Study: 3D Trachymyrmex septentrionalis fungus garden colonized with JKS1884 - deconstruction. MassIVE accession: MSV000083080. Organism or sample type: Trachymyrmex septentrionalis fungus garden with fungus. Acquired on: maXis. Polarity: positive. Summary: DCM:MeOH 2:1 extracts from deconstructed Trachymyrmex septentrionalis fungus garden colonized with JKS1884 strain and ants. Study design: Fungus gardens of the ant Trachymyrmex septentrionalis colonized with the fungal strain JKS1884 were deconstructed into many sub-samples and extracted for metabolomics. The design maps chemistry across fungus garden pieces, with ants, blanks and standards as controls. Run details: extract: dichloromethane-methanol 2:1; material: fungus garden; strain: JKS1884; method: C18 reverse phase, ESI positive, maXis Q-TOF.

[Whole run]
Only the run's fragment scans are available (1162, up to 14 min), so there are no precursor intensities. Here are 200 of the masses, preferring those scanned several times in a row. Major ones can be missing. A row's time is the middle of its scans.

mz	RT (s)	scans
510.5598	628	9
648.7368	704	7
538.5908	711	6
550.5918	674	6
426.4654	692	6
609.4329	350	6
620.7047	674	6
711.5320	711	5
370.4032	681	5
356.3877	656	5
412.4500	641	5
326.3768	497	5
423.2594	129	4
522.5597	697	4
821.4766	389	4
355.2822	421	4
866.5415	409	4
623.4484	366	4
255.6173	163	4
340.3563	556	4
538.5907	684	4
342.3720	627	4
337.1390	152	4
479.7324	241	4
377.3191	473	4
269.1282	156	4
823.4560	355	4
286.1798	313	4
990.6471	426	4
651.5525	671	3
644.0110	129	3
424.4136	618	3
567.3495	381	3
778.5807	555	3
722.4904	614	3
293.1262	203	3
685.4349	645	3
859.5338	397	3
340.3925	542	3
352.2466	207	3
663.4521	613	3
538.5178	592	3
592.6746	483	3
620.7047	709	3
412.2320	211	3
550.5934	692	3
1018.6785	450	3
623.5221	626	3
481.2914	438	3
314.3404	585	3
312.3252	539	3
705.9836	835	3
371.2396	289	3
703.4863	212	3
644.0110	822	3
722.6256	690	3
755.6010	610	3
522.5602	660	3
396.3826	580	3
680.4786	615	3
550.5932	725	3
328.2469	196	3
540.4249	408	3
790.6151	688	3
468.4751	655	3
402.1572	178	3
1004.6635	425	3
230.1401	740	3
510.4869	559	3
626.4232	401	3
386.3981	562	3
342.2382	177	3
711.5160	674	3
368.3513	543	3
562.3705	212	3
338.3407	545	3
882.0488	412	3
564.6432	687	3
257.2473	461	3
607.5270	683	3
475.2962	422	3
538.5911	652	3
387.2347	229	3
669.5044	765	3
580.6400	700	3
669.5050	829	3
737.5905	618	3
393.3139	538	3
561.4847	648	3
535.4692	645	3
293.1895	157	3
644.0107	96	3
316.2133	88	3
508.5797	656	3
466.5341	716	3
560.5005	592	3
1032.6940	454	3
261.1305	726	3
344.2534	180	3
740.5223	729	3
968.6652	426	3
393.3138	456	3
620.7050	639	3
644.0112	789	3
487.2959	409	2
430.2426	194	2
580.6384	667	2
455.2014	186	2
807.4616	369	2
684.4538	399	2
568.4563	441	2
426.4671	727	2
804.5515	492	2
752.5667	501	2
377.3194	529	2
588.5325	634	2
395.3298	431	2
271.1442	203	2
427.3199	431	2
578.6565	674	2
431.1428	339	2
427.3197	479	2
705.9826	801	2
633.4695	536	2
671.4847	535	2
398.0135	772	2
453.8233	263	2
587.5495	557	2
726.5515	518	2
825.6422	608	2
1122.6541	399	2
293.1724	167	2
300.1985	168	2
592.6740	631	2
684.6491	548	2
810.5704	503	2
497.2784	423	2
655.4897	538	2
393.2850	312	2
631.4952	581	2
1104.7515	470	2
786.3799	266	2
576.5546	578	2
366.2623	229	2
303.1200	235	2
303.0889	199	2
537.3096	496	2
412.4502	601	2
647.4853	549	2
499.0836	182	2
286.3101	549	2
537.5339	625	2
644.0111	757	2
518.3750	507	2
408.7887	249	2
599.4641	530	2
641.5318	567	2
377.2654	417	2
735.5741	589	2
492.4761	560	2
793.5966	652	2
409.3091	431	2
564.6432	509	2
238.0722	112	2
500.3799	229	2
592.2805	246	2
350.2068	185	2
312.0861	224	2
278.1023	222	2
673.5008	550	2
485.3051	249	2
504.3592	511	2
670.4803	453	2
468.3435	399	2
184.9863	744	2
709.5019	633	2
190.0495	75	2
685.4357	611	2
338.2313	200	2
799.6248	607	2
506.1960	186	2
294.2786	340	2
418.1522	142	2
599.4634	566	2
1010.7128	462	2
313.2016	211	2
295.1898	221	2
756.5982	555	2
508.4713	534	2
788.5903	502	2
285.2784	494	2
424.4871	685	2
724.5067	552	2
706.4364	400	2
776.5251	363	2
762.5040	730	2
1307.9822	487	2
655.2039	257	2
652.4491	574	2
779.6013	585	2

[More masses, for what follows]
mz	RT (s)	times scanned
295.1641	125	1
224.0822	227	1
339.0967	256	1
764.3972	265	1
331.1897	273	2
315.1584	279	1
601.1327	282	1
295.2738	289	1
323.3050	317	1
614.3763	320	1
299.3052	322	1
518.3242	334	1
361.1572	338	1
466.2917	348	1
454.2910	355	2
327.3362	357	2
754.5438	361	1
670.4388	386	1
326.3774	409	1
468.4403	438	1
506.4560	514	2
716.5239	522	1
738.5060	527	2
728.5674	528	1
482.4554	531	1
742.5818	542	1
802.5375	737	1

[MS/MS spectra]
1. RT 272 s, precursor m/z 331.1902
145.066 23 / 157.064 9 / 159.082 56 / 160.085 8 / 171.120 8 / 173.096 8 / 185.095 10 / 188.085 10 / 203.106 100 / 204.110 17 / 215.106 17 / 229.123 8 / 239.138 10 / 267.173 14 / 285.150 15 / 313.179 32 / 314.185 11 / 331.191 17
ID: Likely 15-Hydroxy-7-oxodehydroabietic acid, CC(C)(O)c1ccc2c(c1)C(=O)CC1C(C)(C(=O)O)CCCC21C or a close isomer (C20H26O4, [M+H]+). (p = 0.74).
Peaks:
  m/z 145.066 C10H9O+
  m/z 157.064 C11H9O+
  m/z 173.096 C12H13O+
  m/z 185.095 C13H13O+
  m/z 203.106 C13H15O2+
  m/z 215.106 C14H15O2+
  m/z 229.123 C15H17O2+
  m/z 285.150 C18H21O3+
  m/z 313.179 C20H25O3+
  m/z 331.191 precursor
Chance of each structure for C20H26O4 [M+H]+:
  15-Hydroxy-7-oxodehydroabietic acid, CC(C)(O)c1ccc2c(c1)C(=O)CC1C(C)(C(=O)O)CCCC21C 46%
  CC(CO)c1ccc2c(c1)C(=O)CC1C(C)(C(=O)O)CCCC21C (in silico) 3%
  other 51%

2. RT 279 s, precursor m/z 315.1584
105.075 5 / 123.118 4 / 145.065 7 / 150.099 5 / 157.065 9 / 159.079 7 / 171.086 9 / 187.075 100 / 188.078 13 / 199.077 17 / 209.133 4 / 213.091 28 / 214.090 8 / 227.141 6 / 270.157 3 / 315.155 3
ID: [M+H]+ of C19H22O4; best candidate, uncertain: CC(=O)c1ccc2c(c1)C(=O)CC1C(C)(C(=O)O)CCCC21C. (p = 0.58). Likely class: Prenol lipids.
Peaks:
  m/z 145.065 C10H9O+
  m/z 157.065 C11H9O+
  m/z 187.075 C12H11O2+
  m/z 213.091 C14H13O2+
Chance of each structure for C19H22O4 [M+H]+:
  CC(=O)c1ccc2c(c1)C(=O)CC1C(C)(C(=O)O)CCCC21C 58%
  other 42%

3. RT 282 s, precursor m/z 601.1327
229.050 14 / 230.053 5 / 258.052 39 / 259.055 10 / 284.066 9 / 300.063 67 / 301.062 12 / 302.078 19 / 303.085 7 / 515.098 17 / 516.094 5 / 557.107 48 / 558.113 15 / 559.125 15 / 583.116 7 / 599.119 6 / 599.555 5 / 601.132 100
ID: [M+H]+ of C32H24O12; best candidate, uncertain: CC(=O)Cc1cc(=O)c2c(O)c3c(O)cc(O)c(-c4c(O)cc(O)c5c(O)c6c(=O)cc(CC(C)O)oc6cc45)c3cc2o1. (p = 0.69).
Peaks:
  m/z 229.050 C13H9O4+
  m/z 258.052 C14H10O5+•
  m/z 300.063 C16H12O6+•
  m/z 302.078 C16H14O6+•
  m/z 303.085 C16H15O6+
  m/z 515.098 C28H19O10+
  m/z 557.107 C30H21O11+
  m/z 559.125 C30H23O11+
  m/z 601.132 precursor
Chance of each structure for C32H24O12 [M+H]+:
  CC(=O)Cc1cc(=O)c2c(O)c3c(O)cc(O)c(-c4c(O)cc(O)c5c(O)c6c(=O)cc(CC(C)O)oc6cc45)c3cc2o1 69%
  other 31%

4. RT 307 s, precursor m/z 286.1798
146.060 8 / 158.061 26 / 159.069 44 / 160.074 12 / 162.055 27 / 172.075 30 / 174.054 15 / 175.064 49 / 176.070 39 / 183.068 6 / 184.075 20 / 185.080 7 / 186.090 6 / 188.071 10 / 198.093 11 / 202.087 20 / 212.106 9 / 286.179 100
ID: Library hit: CCCCCC=CCc1c(C)c(O)c2ccccc2[n+]1[O-]; C18H23NO2; [M+H]+.
Peaks:
  m/z 146.060 C9H8NO+
  m/z 159.069 C10H9NO+•
  m/z 162.055 C9H8NO2+
  m/z 172.075 C11H10NO+
  m/z 174.054 C10H8NO2+ from *c1c(C)c(O)c2ccccc2[n+]1[O-]
  m/z 176.070 C10H10NO2+ from *c1c(C)c(O)c2ccccc2[n+]1[O-]
  m/z 183.068 C12H9NO+•
  m/z 184.075 C12H10NO+
  m/z 188.071 C11H10NO2+ from *Cc1c(C)c(O)c2ccccc2[n+]1[O-]
  m/z 202.087 C12H12NO2+
  m/z 212.106 C14H14NO+
  m/z 286.179 precursor

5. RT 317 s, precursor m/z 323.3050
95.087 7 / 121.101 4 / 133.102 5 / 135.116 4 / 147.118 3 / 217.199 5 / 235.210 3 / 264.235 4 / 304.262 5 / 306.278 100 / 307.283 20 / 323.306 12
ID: Tentatively the lipid FA 16:2 amide of putrescine (C20H38N2O, [M+H]+). (p = 0.75).
Peaks:
  m/z 306.278 C20H36NO+
  m/z 323.306 precursor

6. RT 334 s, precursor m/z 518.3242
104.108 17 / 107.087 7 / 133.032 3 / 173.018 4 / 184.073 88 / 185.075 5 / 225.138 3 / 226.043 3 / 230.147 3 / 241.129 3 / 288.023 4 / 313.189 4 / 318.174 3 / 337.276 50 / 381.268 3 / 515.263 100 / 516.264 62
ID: Fragments are those of a lysophosphatidylcholine. Mass fits LPC 18:3, C26H48NO7P, as [M+H]+. The chain is known only by its carbons and double bonds.
Peaks:
  m/z 184.073 C5H15NO4P+
  m/z 337.276 C24H35N+•

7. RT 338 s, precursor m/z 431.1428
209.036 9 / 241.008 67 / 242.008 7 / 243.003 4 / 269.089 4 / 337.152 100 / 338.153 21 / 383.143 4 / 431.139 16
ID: [M+Na]+ of C20H28N2O3S2; a weak lead is bis(methylthio)silvatin, CSC1C(=O)N(C)C(Cc2ccc(OCC=C(C)C)cc2)(SC)C(=O)N1C or something close to it. (p = 0.68). Likely class: Carboxylic acids and derivatives.
Peaks:
  m/z 241.008 C7H10N2NaO2S2+
  m/z 337.152 C18H22N2NaO3+
  m/z 431.139 precursor

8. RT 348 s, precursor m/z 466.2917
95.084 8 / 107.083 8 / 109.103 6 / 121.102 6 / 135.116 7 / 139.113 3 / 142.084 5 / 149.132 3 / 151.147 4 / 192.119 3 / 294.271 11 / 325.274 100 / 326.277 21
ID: [M+H]+ of LPE 17:1, C22H44NO7P (rule-based lipid annotation).
Peaks:
  m/z 121.102 C9H13+
  m/z 135.116 C10H15+
  m/z 325.274 C20H37O3+

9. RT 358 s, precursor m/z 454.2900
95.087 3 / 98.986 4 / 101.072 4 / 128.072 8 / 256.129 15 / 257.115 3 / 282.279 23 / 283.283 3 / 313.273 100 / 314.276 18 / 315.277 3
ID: Lipid: LPE 16:0 (C21H44NO7P, [M+H]+).
Peaks:
  m/z 282.279 C18H36NO+
  m/z 313.273 C19H37O3+

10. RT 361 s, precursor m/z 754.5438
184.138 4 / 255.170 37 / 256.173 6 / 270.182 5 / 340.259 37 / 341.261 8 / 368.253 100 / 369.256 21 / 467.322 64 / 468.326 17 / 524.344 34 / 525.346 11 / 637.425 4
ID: [M+H]+ of C38H71N7O8; a weak lead is Hypocrin NPDG C, CCCCCCCC(=O)NC(C)(C)C(=O)NCC(=O)NC(CC(C)C)C(=O)NC(C)(C)C(=O)NCC(=O)NC(C(=O)NC(CO)CC(C)C)C(C)CC or something close to it. (p = 0.52). Likely class: Polypeptides.
Peaks:
  m/z 255.170 C13H23N2O3+
  m/z 270.182 C13H24N3O3+
  m/z 340.259 C18H34N3O3+
  m/z 368.253 C19H34N3O4+
  m/z 467.322 C24H43N4O5+
  m/z 524.344 C26H46N5O6+

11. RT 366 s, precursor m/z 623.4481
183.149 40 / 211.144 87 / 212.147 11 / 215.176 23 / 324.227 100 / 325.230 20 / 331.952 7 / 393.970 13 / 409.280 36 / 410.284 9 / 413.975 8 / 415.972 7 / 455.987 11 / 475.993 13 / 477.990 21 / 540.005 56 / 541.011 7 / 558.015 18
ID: [M+H]+ of C32H58N6O6; a weak lead is CCC(C)C(NC(=O)C1CCCN1)C(=O)NC(CC(C)C)C(=O)NC(C)(C)C(=O)N1CCCC1C(=O)NC(CO)CC(C)C or something close to it. (p = 0.50).
Peaks:
  m/z 183.149 C10H19N2O+
  m/z 211.144 C11H19N2O2+
  m/z 215.176 C11H23N2O2+
  m/z 324.227 C17H30N3O3+
  m/z 409.280 C21H37N4O4+
Chance of each structure for C32H58N6O6 [M+H]+:
  CCC(C)C(NC(=O)C1CCCN1)C(=O)NC(CC(C)C)C(=O)NC(C)(C)C(=O)N1CCCC1C(=O)NC(CO)CC(C)C 20%
  other 80%

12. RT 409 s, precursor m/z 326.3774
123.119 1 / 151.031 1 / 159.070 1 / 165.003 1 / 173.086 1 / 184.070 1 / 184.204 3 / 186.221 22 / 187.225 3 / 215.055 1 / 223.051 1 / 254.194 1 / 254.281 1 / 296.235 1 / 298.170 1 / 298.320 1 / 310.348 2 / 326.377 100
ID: Didecyl-dimethylammonium, CCCCCCCCCC[N+](C)(C)CCCCCCCCCC or a close isomer (C22H48N, [M]+). (p = 0.91).
Peaks:
  m/z 186.221 C12H28N+
  m/z 310.348 C21H44N+
  m/z 326.377 precursor
Chance of each structure for C22H48N [M]+:
  Didecyl-dimethylammonium, CCCCCCCCCC[N+](C)(C)CCCCCCCCCC 47%
  other 53%

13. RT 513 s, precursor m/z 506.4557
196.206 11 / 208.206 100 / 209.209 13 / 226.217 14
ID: Tentatively the lipid Cer 32:3;O2 (C32H59NO3, [M+H]+). (p = 0.59).
Peaks:
  m/z 196.206 C13H26N+
  m/z 208.206 C14H26N+
  m/z 226.217 C14H28NO+

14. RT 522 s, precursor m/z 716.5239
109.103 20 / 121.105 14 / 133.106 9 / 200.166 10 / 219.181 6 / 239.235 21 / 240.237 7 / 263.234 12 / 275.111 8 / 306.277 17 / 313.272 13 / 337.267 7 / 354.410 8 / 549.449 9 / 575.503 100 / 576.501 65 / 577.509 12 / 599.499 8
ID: Fragments are those of a phosphatidylethanolamine. Mass fits PE 34:2, C39H74NO8P, as [M+H]+.
Peaks:
  m/z 306.277 C20H36NO+
  m/z 313.272 C19H37O3+
  m/z 354.410 C24H52N+
  m/z 549.449 C34H61O5+
  m/z 575.503 C37H67O4+
  m/z 576.501 C36H66NO4+

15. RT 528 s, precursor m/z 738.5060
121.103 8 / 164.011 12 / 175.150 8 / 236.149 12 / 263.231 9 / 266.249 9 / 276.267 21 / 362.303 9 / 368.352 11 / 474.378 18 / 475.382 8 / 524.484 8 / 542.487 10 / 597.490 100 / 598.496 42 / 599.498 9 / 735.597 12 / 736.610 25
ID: Fragments are those of a phosphatidylethanolamine. Mass fits PE 36:5, C41H72NO8P, as [M+H]+.
Peaks:
  m/z 164.011 C4H7NO4P+
  m/z 236.149 C10H22NO5+
  m/z 266.249 C17H32NO+
  m/z 368.352 C23H46NO2+
  m/z 524.484 C36H62NO+
  m/z 597.490 C39H65O4+

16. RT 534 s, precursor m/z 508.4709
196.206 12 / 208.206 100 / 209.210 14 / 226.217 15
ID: Tentatively the lipid Cer 32:2;O2 (C32H61NO3, [M+H]+). (p = 0.59).
Peaks:
  m/z 196.206 C13H26N+
  m/z 208.206 C14H26N+
  m/z 226.217 C14H28NO+

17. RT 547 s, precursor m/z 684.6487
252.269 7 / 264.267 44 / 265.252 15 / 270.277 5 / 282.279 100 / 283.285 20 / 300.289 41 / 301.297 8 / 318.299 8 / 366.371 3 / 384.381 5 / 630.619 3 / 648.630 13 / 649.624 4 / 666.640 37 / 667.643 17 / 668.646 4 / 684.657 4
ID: Tentatively the lipid Cer 42:0;O4 (C42H85NO5, [M+H]+). (p = 0.53).
Peaks:
  m/z 252.269 C17H34N+
  m/z 264.267 C18H34N+
  m/z 265.252 C18H33O+
  m/z 282.279 C18H36NO+
  m/z 300.289 C18H38NO2+
  m/z 318.299 C18H40NO3+
  m/z 648.630 C42H82NO3+
  m/z 666.640 C42H84NO4+
  m/z 684.657 precursor

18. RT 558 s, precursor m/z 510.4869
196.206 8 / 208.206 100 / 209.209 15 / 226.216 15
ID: Probably Cer 32:1;O2, C32H63NO3, as [M+H]+. (p = 0.75).
Peaks:
  m/z 196.206 C13H26N+
  m/z 208.206 C14H26N+
  m/z 226.216 C14H28NO+

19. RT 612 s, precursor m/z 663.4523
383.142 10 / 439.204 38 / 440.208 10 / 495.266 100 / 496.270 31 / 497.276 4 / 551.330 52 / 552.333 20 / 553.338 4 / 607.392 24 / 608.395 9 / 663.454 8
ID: [M+H]+, C42H63O4P, c1(C(C)(C)C)cc(C(C)(C)C)ccc1OP(=O)(Oc1ccc(C(C)(C)C)cc1C(C)(C)C)Oc1ccc(C(C)(C)C)cc1C(C)(C)C, Tris(2,4-di-tert-butylphenyl)phosphate [level 2].
Peaks:
  m/z 383.142 C22H24O4P+
  m/z 439.204 C26H32O4P+
  m/z 495.266 C30H40O4P+
  m/z 551.330 C34H48O4P+
  m/z 607.392 C38H56O4P+
  m/z 663.454 precursor

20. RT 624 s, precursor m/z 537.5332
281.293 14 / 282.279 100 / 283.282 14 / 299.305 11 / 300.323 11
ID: [M+H]+ of C34H68N2O2; a weak lead is N-[2-(hexadecanoylamino)ethyl]hexadecanamide, CCCCCCCCCCCCCCCC(=O)NCCNC(=O)CCCCCCCCCCCCCCC or something close to it. (p = 0.67).
Peaks:
  m/z 282.279 C18H36NO+
  m/z 299.305 C18H39N2O+

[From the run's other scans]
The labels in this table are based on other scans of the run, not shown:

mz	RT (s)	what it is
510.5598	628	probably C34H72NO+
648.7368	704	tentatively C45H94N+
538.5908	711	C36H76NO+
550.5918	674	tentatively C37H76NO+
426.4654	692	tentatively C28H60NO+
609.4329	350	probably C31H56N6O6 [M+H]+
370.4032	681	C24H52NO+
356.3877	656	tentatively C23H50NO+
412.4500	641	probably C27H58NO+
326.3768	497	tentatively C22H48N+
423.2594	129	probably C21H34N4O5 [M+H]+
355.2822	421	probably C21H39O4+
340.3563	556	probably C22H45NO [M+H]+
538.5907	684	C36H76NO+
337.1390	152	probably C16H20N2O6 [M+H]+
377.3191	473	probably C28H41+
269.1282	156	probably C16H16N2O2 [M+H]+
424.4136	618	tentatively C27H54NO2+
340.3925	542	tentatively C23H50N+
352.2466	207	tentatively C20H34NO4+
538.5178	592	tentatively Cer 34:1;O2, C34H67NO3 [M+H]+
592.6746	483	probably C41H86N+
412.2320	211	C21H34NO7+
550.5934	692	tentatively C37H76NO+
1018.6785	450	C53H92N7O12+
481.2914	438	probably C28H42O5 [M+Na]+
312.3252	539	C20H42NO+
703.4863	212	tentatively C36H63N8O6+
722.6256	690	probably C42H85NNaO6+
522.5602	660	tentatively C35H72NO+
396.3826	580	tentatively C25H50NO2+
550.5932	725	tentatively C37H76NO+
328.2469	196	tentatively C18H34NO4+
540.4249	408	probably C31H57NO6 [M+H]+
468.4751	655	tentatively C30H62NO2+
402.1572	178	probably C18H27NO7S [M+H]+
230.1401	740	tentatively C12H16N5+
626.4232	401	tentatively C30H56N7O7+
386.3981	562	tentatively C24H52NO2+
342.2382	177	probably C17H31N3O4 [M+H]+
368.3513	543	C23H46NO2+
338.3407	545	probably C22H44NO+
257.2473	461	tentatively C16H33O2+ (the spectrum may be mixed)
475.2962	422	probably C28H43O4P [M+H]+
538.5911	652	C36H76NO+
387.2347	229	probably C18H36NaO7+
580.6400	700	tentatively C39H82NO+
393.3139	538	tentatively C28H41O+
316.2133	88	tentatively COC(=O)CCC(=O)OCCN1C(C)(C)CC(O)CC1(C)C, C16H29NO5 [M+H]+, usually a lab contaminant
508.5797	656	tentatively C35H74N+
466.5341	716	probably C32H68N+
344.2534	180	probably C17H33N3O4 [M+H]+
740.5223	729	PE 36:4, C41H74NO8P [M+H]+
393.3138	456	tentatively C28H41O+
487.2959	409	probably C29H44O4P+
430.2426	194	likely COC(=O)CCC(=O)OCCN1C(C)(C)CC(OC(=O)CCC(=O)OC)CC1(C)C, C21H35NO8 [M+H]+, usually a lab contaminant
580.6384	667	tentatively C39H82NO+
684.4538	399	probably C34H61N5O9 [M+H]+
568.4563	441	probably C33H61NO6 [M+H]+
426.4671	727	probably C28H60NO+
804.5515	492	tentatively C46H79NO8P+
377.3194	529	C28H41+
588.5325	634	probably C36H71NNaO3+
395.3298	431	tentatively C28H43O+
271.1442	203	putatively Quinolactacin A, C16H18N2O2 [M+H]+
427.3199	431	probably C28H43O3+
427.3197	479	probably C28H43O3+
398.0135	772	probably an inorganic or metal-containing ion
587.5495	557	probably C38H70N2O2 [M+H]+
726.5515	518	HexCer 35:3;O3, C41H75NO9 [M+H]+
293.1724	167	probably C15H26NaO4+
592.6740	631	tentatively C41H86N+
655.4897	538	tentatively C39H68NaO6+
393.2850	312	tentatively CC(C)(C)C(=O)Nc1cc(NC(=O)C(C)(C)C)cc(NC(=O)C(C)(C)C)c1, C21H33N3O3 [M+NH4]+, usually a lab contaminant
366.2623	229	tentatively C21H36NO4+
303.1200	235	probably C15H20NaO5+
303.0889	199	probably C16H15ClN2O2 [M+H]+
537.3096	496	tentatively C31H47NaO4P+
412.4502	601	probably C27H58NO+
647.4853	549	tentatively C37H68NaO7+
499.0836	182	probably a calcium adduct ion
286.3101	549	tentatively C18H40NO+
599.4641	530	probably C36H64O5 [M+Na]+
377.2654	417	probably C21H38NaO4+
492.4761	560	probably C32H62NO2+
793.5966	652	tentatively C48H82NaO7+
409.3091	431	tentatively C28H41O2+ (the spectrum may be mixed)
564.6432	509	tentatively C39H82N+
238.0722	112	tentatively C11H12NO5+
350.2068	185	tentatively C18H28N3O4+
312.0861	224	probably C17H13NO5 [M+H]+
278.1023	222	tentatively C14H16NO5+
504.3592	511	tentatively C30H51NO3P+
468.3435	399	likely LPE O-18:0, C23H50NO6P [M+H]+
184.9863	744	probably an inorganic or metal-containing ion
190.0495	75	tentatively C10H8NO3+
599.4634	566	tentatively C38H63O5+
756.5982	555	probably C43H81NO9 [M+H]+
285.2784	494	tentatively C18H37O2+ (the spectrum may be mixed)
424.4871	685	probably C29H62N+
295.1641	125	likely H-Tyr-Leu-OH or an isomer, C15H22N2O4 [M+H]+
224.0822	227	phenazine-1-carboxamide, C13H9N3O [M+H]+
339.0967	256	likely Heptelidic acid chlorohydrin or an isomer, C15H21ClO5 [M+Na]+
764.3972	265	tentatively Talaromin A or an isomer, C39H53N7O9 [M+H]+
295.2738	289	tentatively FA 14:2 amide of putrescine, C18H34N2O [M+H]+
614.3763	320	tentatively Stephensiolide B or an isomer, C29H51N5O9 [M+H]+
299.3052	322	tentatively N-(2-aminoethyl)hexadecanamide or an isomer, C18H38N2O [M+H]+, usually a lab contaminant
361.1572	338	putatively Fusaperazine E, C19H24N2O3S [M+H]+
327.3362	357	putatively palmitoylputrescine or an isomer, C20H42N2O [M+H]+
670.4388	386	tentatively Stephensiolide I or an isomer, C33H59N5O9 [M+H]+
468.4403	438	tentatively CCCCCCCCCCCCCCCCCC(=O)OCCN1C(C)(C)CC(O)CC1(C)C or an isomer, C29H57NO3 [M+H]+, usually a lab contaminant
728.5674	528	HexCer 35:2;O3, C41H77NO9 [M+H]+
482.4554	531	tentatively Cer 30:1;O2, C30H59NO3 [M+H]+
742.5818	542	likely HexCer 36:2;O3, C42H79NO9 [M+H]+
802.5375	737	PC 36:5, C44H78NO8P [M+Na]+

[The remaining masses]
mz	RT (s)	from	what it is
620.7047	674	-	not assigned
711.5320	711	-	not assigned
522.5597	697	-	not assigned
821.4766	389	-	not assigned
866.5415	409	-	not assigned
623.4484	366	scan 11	tentatively CCC(C)C(NC(=O)C1CCCN1)C(=O)NC(CC(C)C)C(=O)NC(C)(C)C(=O)N1CCCC1C(=O)NC(CO)CC(C)C or an isomer, C32H58N6O6 [M+H]+
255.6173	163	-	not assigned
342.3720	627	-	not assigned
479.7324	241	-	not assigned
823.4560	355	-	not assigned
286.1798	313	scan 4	putatively CCCCCC=CCc1c(C)c(O)c2ccccc2[n+]1[O-], C18H23NO2 [M+H]+
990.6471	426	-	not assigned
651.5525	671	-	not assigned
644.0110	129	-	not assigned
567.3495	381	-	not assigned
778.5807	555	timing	probably [M+Na]+ of the molecule that gives 756.5982 (C43H81NO9)
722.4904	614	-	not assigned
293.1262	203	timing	probably [M+Na]+ of the molecule that gives 271.1442 (putatively Quinolactacin A)
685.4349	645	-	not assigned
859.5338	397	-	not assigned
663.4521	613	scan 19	putatively Tris(2,4-di-tert-butylphenyl)phosphate, C42H63O4P [M+H]+, usually a lab contaminant
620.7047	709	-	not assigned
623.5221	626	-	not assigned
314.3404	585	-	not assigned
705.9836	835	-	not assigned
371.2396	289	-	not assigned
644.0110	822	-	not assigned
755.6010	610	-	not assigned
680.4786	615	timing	probably [M+NH4]+ of the molecule that gives 663.4521 (putatively Tris(2,4-di-tert-butylphenyl)phosphate), usually a lab contaminant
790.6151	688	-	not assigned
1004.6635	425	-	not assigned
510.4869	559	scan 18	likely Cer 32:1;O2, C32H63NO3 [M+H]+
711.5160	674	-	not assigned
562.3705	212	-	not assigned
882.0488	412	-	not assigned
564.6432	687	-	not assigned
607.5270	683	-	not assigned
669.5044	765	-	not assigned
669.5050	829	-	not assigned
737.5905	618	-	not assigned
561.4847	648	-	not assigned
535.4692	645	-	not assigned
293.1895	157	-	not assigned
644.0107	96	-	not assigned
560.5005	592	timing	probably [M+Na]+ of the molecule that gives 538.5178 (tentatively Cer 34:1;O2)
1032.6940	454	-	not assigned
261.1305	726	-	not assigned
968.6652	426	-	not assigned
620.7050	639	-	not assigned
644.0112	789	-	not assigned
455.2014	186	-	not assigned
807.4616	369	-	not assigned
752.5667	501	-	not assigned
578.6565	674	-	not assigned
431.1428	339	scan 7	tentatively bis(methylthio)silvatin or an isomer, C20H28N2O3S2 [M+Na]+
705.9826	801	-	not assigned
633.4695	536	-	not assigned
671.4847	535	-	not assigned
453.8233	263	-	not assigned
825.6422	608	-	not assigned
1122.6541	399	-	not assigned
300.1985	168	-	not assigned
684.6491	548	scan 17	tentatively Cer 42:0;O4, C42H85NO5 [M+H]+
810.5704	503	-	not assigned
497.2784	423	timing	probably [M+Na]+ of the molecule that gives 475.2962 (C28H43O4P)
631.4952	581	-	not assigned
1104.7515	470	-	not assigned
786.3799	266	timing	probably [M+Na]+ of the molecule that gives 764.3972 (tentatively Talaromin A or an isomer)
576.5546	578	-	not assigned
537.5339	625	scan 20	tentatively N-[2-(hexadecanoylamino)ethyl]hexadecanamide or an isomer, C34H68N2O2 [M+H]+, usually a lab contaminant
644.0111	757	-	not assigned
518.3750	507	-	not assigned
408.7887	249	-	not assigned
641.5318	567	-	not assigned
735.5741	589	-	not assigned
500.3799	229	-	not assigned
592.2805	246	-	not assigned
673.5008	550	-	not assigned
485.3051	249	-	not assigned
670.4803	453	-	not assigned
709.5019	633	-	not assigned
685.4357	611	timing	probably [M+Na]+ of the molecule that gives 663.4521 (putatively Tris(2,4-di-tert-butylphenyl)phosphate), usually a lab contaminant
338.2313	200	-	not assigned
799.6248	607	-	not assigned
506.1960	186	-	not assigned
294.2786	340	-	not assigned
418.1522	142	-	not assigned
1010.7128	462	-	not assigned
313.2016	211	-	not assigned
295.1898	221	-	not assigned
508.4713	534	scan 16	tentatively Cer 32:2;O2, C32H61NO3 [M+H]+
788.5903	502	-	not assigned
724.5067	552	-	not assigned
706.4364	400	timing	probably [M+Na]+ of the molecule that gives 684.4538 (C34H61N5O9)
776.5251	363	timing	probably [M+Na]+ of the molecule that gives 754.5438 (tentatively Hypocrin NPDG C or an isomer)
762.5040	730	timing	probably [M+Na]+ of the molecule that gives 740.5223 (PE 36:4)
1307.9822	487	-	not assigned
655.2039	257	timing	probably [2M+Na]+ of the molecule that gives 339.0967 (likely Heptelidic acid chlorohydrin or an isomer)
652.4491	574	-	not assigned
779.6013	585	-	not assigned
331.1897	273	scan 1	likely 15-Hydroxy-7-oxodehydroabietic acid or an isomer, C20H26O4 [M+H]+
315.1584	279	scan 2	tentatively CC(=O)c1ccc2c(c1)C(=O)CC1C(C)(C(=O)O)CCCC21C, C19H22O4 [M+H]+
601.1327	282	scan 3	tentatively CC(=O)Cc1cc(=O)c2c(O)c3c(O)cc(O)c(-c4c(O)cc(O)c5c(O)c6c(=O)cc(CC(C)O)oc6cc45)c3cc2o1, C32H24O12 [M+H]+
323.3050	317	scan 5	tentatively FA 16:2 amide of putrescine, C20H38N2O [M+H]+
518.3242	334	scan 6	LPC 18:3, C26H48NO7P [M+H]+
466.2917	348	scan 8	LPE 17:1, C22H44NO7P [M+H]+
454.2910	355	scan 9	LPE 16:0, C21H44NO7P [M+H]+
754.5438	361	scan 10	tentatively Hypocrin NPDG C or an isomer, C38H71N7O8 [M+H]+
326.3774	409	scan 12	Didecyl-dimethylammonium or an isomer, C22H48N [M]+, usually a lab contaminant
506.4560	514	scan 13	tentatively Cer 32:3;O2, C32H59NO3 [M+H]+
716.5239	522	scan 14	PE 34:2, C39H74NO8P [M+H]+
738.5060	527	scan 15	PE 36:5, C41H72NO8P [M+H]+

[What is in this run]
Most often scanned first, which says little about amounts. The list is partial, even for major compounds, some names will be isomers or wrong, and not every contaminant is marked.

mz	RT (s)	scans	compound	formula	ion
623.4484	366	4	tentatively CCC(C)C(NC(=O)C1CCCN1)C(=O)NC(CC(C)C)C(=O)NC(C)(C)C(=O)N1CCCC1C(=O)NC(CO)CC(C)C or an isomer	C32H58N6O6	[M+H]+
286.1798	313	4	putatively CCCCCC=CCc1c(C)c(O)c2ccccc2[n+]1[O-]	C18H23NO2	[M+H]+
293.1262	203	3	putatively Quinolactacin A	C16H18N2O2	probably [M+Na]+
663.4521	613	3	putatively Tris(2,4-di-tert-butylphenyl)phosphate, usually a lab contaminant	C42H63O4P	[M+H]+
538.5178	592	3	tentatively Cer 34:1;O2	C34H67NO3	[M+H]+
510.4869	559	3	likely Cer 32:1;O2	C32H63NO3	[M+H]+
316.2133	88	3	tentatively COC(=O)CCC(=O)OCCN1C(C)(C)CC(O)CC1(C)C, usually a lab contaminant	C16H29NO5	[M+H]+
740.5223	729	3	PE 36:4	C41H74NO8P	[M+H]+
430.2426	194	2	likely COC(=O)CCC(=O)OCCN1C(C)(C)CC(OC(=O)CCC(=O)OC)CC1(C)C, usually a lab contaminant	C21H35NO8	[M+H]+
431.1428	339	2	tentatively bis(methylthio)silvatin or an isomer	C20H28N2O3S2	[M+Na]+
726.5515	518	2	HexCer 35:3;O3	C41H75NO9	[M+H]+
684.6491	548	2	tentatively Cer 42:0;O4	C42H85NO5	[M+H]+
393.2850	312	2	tentatively CC(C)(C)C(=O)Nc1cc(NC(=O)C(C)(C)C)cc(NC(=O)C(C)(C)C)c1, usually a lab contaminant	C21H33N3O3	[M+NH4]+
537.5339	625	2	tentatively N-[2-(hexadecanoylamino)ethyl]hexadecanamide or an isomer, usually a lab contaminant	C34H68N2O2	[M+H]+
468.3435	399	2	likely LPE O-18:0	C23H50NO6P	[M+H]+
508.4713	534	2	tentatively Cer 32:2;O2	C32H61NO3	[M+H]+
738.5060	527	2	PE 36:5	C41H72NO8P	[M+H]+
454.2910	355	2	LPE 16:0	C21H44NO7P	[M+H]+
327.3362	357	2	putatively palmitoylputrescine or an isomer	C20H42N2O	[M+H]+
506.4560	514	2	tentatively Cer 32:3;O2	C32H59NO3	[M+H]+
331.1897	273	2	likely 15-Hydroxy-7-oxodehydroabietic acid or an isomer	C20H26O4	[M+H]+
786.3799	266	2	tentatively Talaromin A or an isomer	C39H53N7O9	probably [M+Na]+
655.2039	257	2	likely Heptelidic acid chlorohydrin or an isomer	C15H21ClO5	probably [2M+Na]+
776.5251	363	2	tentatively Hypocrin NPDG C or an isomer	C38H71N7O8	probably [M+Na]+
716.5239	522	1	PE 34:2	C39H74NO8P	[M+H]+
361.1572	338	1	putatively Fusaperazine E	C19H24N2O3S	[M+H]+
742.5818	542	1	likely HexCer 36:2;O3	C42H79NO9	[M+H]+
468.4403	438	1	tentatively CCCCCCCCCCCCCCCCCC(=O)OCCN1C(C)(C)CC(O)CC1(C)C or an isomer, usually a lab contaminant	C29H57NO3	[M+H]+
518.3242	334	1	LPC 18:3	C26H48NO7P	[M+H]+
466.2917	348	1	LPE 17:1	C22H44NO7P	[M+H]+
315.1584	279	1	tentatively CC(=O)c1ccc2c(c1)C(=O)CC1C(C)(C(=O)O)CCCC21C	C19H22O4	[M+H]+
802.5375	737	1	PC 36:5	C44H78NO8P	[M+Na]+
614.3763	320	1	tentatively Stephensiolide B or an isomer	C29H51N5O9	[M+H]+
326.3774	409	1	Didecyl-dimethylammonium or an isomer, usually a lab contaminant	C22H48N	[M]+
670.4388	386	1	tentatively Stephensiolide I or an isomer	C33H59N5O9	[M+H]+
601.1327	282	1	tentatively CC(=O)Cc1cc(=O)c2c(O)c3c(O)cc(O)c(-c4c(O)cc(O)c5c(O)c6c(=O)cc(CC(C)O)oc6cc45)c3cc2o1	C32H24O12	[M+H]+
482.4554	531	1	tentatively Cer 30:1;O2	C30H59NO3	[M+H]+
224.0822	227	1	phenazine-1-carboxamide	C13H9N3O	[M+H]+
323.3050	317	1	tentatively FA 16:2 amide of putrescine	C20H38N2O	[M+H]+
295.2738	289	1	tentatively FA 14:2 amide of putrescine	C18H34N2O	[M+H]+
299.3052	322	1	tentatively N-(2-aminoethyl)hexadecanamide or an isomer, usually a lab contaminant	C18H38N2O	[M+H]+
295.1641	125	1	likely H-Tyr-Leu-OH or an isomer	C15H22N2O4	[M+H]+
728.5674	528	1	HexCer 35:2;O3	C41H77NO9	[M+H]+